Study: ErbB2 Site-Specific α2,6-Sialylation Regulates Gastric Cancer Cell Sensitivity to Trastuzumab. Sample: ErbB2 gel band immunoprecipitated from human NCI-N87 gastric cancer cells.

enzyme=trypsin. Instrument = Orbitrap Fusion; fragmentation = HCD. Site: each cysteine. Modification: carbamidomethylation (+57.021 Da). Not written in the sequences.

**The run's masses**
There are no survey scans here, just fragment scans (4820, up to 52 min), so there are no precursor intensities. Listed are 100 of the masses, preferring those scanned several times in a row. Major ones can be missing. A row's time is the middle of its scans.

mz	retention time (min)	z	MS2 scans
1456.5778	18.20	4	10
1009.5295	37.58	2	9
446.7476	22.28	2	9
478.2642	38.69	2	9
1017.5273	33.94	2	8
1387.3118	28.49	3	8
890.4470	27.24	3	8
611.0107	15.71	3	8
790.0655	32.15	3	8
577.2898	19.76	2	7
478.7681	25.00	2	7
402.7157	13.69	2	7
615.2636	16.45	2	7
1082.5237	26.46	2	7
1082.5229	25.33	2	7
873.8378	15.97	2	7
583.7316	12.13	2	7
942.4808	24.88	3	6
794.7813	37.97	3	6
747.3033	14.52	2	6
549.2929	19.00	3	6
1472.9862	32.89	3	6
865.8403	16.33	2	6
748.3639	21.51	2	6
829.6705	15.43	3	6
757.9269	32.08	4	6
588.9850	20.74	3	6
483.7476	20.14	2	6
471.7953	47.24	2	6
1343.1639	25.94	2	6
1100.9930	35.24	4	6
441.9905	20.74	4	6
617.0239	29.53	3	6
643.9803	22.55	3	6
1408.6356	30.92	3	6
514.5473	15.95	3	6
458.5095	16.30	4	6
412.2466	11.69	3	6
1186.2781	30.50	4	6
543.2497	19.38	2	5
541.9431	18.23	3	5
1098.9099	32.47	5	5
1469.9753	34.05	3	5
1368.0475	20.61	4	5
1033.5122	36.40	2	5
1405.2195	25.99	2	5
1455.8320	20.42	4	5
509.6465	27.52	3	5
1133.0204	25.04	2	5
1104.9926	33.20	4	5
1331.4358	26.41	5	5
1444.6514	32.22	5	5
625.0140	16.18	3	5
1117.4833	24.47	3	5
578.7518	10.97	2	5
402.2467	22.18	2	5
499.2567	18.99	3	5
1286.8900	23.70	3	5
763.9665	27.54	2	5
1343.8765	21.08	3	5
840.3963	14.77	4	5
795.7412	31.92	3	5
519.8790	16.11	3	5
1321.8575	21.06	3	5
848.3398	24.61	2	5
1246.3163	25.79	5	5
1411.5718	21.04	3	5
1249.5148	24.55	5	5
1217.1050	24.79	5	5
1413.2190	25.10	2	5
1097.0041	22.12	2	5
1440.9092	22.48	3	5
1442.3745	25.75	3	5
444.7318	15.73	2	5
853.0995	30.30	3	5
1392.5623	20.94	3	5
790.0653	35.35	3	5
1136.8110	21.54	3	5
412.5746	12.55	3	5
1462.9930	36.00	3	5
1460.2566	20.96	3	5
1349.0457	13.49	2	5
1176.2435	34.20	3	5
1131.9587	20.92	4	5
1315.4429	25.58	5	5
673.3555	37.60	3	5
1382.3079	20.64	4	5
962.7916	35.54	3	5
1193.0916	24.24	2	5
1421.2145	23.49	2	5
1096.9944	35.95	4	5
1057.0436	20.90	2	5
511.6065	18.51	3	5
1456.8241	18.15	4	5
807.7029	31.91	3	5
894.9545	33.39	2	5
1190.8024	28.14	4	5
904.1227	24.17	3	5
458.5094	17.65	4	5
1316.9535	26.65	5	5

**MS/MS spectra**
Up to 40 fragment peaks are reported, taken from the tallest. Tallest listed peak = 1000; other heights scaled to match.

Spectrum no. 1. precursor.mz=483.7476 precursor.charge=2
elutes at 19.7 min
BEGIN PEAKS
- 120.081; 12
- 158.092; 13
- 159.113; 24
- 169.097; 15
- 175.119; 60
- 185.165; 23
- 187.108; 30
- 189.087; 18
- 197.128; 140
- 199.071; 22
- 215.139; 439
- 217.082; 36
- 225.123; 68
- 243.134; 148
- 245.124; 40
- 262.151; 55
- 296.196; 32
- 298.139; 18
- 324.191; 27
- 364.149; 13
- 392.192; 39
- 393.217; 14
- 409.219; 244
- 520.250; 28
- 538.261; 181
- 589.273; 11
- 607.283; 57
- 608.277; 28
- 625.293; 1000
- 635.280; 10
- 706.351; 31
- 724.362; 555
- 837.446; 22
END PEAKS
Peaks accounted for:
175.119	y1
262.151	y2
409.219	y3
538.261	y4
625.293	y5
724.362	y6
837.446	y7
243.134	b2
158.092	y1-NH3
245.124	y2-NH3
392.192	y3-NH3
520.250	y4-H2O
607.283	y5-H2O
706.351	y6-H2O
225.123	b2-H2O
324.191	b3-H2O
215.139	a2
159.113	int. VS-CO
169.097	int. VS-H2O
187.108	int. VS
189.087	int. SE-CO
199.071	int. SE-H2O
217.082	int. SE
364.149	int. SEF
120.081	F immonium
Candidate peptides:
  ELVSEFSR [99%]
Source protein: Receptor tyrosine-protein kinase erbB-2 (ERBB2, P04626)

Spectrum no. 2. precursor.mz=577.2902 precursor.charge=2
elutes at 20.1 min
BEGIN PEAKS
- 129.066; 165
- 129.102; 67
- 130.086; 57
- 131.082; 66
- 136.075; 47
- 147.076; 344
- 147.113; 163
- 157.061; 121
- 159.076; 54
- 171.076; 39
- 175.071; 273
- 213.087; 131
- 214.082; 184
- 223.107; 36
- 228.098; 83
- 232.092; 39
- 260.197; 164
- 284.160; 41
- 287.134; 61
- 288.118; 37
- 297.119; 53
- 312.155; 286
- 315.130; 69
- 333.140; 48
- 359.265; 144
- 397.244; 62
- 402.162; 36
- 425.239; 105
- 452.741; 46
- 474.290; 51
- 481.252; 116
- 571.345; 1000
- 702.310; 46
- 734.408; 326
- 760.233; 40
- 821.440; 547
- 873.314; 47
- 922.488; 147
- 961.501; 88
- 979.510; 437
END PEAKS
Peaks accounted for:
147.113	y1
260.197	y2
359.265	y3
474.290	y4
571.345	y5
734.408	y6
821.440	y7
922.488	y8
979.510	y9
175.071	b2
232.092	b3
333.140	b4
129.102	y1-H2O
130.086	y1-NH3
452.741	y8-H2O++
961.501	y9-H2O
481.252	y9-H2O++
157.061	b2-H2O
214.082	b3-H2O
315.130	b4-H2O
402.162	b5-H2O
147.076	a2
131.082	int. GT-CO
159.076	int. GT
213.087	int. PD
312.155	int. PDV
425.239	int. PDVL
136.075	Y immonium
Candidate peptides:
  SSGTSYPDVLK [99%]
Source protein: Serine protease 1 (PRSS1, P00760, Bos taurus), a common contaminant

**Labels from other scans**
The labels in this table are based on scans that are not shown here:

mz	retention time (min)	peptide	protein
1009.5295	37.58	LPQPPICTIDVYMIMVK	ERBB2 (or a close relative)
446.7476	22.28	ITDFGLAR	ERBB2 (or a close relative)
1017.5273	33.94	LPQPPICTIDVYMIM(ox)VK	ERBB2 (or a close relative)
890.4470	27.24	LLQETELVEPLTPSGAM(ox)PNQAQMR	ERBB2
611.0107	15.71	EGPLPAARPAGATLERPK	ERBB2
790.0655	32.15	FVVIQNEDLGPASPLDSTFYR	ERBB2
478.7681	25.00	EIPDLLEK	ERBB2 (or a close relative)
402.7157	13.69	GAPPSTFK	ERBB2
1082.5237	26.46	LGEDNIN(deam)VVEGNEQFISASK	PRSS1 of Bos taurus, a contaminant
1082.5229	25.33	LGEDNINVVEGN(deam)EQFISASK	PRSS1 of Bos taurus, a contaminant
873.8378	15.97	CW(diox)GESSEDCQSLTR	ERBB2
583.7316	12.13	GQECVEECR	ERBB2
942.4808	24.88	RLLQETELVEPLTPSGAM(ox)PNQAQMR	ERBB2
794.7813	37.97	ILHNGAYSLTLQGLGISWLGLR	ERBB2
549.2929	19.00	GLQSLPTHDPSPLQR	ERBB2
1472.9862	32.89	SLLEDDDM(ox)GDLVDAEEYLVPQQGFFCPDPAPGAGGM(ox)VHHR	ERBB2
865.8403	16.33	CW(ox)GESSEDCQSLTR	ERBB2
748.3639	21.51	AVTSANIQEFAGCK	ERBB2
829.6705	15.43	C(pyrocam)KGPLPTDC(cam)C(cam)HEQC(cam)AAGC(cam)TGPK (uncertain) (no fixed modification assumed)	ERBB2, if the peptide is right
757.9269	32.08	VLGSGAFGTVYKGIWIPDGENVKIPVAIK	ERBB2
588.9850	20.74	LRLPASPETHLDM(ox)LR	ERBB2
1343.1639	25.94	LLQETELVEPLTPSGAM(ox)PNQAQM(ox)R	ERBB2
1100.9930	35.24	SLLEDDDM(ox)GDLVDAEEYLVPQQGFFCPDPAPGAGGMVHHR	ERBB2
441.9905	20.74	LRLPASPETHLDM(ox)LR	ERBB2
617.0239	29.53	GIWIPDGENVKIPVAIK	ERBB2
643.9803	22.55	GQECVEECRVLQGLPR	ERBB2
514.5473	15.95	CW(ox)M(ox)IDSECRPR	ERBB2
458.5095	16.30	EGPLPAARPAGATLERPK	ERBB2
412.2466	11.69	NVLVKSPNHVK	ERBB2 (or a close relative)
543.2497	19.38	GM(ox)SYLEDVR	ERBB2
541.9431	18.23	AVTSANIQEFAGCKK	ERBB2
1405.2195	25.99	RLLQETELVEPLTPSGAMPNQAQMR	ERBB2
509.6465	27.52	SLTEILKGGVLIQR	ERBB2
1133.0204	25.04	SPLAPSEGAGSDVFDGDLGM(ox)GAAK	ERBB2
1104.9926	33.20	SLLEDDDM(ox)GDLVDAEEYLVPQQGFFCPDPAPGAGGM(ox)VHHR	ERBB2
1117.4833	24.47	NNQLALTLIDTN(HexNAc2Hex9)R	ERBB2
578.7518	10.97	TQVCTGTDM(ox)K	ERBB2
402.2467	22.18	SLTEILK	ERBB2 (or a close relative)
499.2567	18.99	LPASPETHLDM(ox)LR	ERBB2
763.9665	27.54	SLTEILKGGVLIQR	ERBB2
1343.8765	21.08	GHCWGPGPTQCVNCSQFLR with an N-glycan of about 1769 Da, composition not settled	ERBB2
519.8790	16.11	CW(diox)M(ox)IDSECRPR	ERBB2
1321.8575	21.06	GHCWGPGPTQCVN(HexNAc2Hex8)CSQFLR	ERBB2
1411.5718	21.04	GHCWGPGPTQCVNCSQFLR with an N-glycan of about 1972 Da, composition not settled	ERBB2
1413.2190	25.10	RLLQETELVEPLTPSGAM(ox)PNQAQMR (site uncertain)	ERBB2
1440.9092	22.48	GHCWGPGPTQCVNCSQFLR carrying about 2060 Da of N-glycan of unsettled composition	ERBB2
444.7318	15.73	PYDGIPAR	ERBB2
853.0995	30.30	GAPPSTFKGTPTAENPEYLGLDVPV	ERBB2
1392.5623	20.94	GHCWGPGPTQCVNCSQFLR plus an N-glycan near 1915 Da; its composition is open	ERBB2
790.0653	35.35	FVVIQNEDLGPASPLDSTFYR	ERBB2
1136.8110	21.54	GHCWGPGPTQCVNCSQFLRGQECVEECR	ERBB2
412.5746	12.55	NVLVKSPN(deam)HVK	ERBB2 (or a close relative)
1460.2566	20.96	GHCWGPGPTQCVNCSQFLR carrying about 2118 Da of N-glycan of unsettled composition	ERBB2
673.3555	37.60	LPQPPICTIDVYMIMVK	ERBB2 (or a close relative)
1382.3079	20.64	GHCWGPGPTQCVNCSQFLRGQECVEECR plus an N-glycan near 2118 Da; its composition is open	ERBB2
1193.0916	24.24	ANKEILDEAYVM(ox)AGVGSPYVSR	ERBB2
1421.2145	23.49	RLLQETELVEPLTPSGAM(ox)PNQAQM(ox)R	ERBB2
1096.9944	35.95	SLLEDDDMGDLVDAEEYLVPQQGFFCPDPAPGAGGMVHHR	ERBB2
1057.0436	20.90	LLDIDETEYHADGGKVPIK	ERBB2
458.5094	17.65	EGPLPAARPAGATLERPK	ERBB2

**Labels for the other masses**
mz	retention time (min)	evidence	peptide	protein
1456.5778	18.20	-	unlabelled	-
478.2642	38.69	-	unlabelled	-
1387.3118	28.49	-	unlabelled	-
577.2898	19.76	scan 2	SSGTSYPDVLK	PRSS1 of Bos taurus, a contaminant
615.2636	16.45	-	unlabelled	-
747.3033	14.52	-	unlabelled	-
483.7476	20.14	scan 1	ELVSEFSR	ERBB2
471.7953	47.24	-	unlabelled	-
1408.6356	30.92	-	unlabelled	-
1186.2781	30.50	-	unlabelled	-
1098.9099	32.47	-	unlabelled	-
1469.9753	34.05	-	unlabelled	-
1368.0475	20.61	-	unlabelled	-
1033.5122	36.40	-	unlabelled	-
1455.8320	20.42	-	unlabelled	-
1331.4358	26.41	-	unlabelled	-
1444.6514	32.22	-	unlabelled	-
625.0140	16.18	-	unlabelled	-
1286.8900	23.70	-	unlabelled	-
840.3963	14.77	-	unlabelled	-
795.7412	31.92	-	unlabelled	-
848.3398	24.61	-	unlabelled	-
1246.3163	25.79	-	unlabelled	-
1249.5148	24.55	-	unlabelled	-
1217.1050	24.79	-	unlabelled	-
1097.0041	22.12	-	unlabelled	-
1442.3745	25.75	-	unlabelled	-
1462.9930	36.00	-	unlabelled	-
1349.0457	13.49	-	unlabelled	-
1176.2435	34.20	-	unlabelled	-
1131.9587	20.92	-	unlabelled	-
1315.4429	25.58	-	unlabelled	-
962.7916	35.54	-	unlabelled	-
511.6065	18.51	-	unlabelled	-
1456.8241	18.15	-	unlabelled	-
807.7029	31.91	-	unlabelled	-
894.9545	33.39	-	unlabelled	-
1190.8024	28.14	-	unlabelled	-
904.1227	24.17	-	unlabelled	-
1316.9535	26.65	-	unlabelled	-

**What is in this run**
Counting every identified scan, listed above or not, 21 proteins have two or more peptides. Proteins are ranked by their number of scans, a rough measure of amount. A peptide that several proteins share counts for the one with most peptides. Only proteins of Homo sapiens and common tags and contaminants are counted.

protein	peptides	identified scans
Receptor tyrosine-protein kinase erbB-2 (ERBB2, P04626)	217	1214
Serine protease 1 (PRSS1, P00760, Bos taurus), a common contaminant	47	160
Clathrin heavy chain 1 (CLTC, Q00610)	41	45
Keratin, type II cytoskeletal 1 (KRT1, P04264), a common contaminant	22	28
Bifunctional glutamate/proline--tRNA ligase (EPRS1, P07814)	15	15
Keratin, type I cytoskeletal 10 (KRT10, P13645), a common contaminant	12	15
Glycogen debranching enzyme (AGL, P35573)	10	10
Keratin, type I cytoskeletal 9 (KRT9, P35527), a common contaminant	9	10
Keratin, type II cytoskeletal 2 epidermal (KRT2, P35908), a common contaminant	9	9
Probable ATP-dependent RNA helicase DDX60 (DDX60, Q8IY21)	8	9
Ubiquitin-ribosomal protein eL40 fusion protein (UBA52, P62987) (or a close relative)	7	8
UDP-glucose:glycoprotein glucosyltransferase 1 (UGGT1, Q9NYU2)	5	6
Sterile alpha motif domain-containing protein 9 (SAMD9, Q5K651)	5	6
Albumin (ALB, P02769, Bos taurus), a common contaminant	5	5
Eukaryotic translation initiation factor 3 subunit A (EIF3A, Q14152)	4	4
SWI/SNF complex subunit SMARCC2 (SMARCC2, Q8TAQ2)	4	4
Calmodulin-like protein 5 (CALML5, Q9NZT1), a common contaminant	3	3
Keratin, type I cytoskeletal 16 (KRT16, P08779) (or a close relative), a common contaminant	2	2
GRB10-interacting GYF protein 2 (GIGYF2, Q6Y7W6)	2	2
Ubiquitin-like protein ISG15 (ISG15, P05161)	2	2
Alpha-S1-casein (CSN1S1, P02662, Bos taurus), a common contaminant	2	2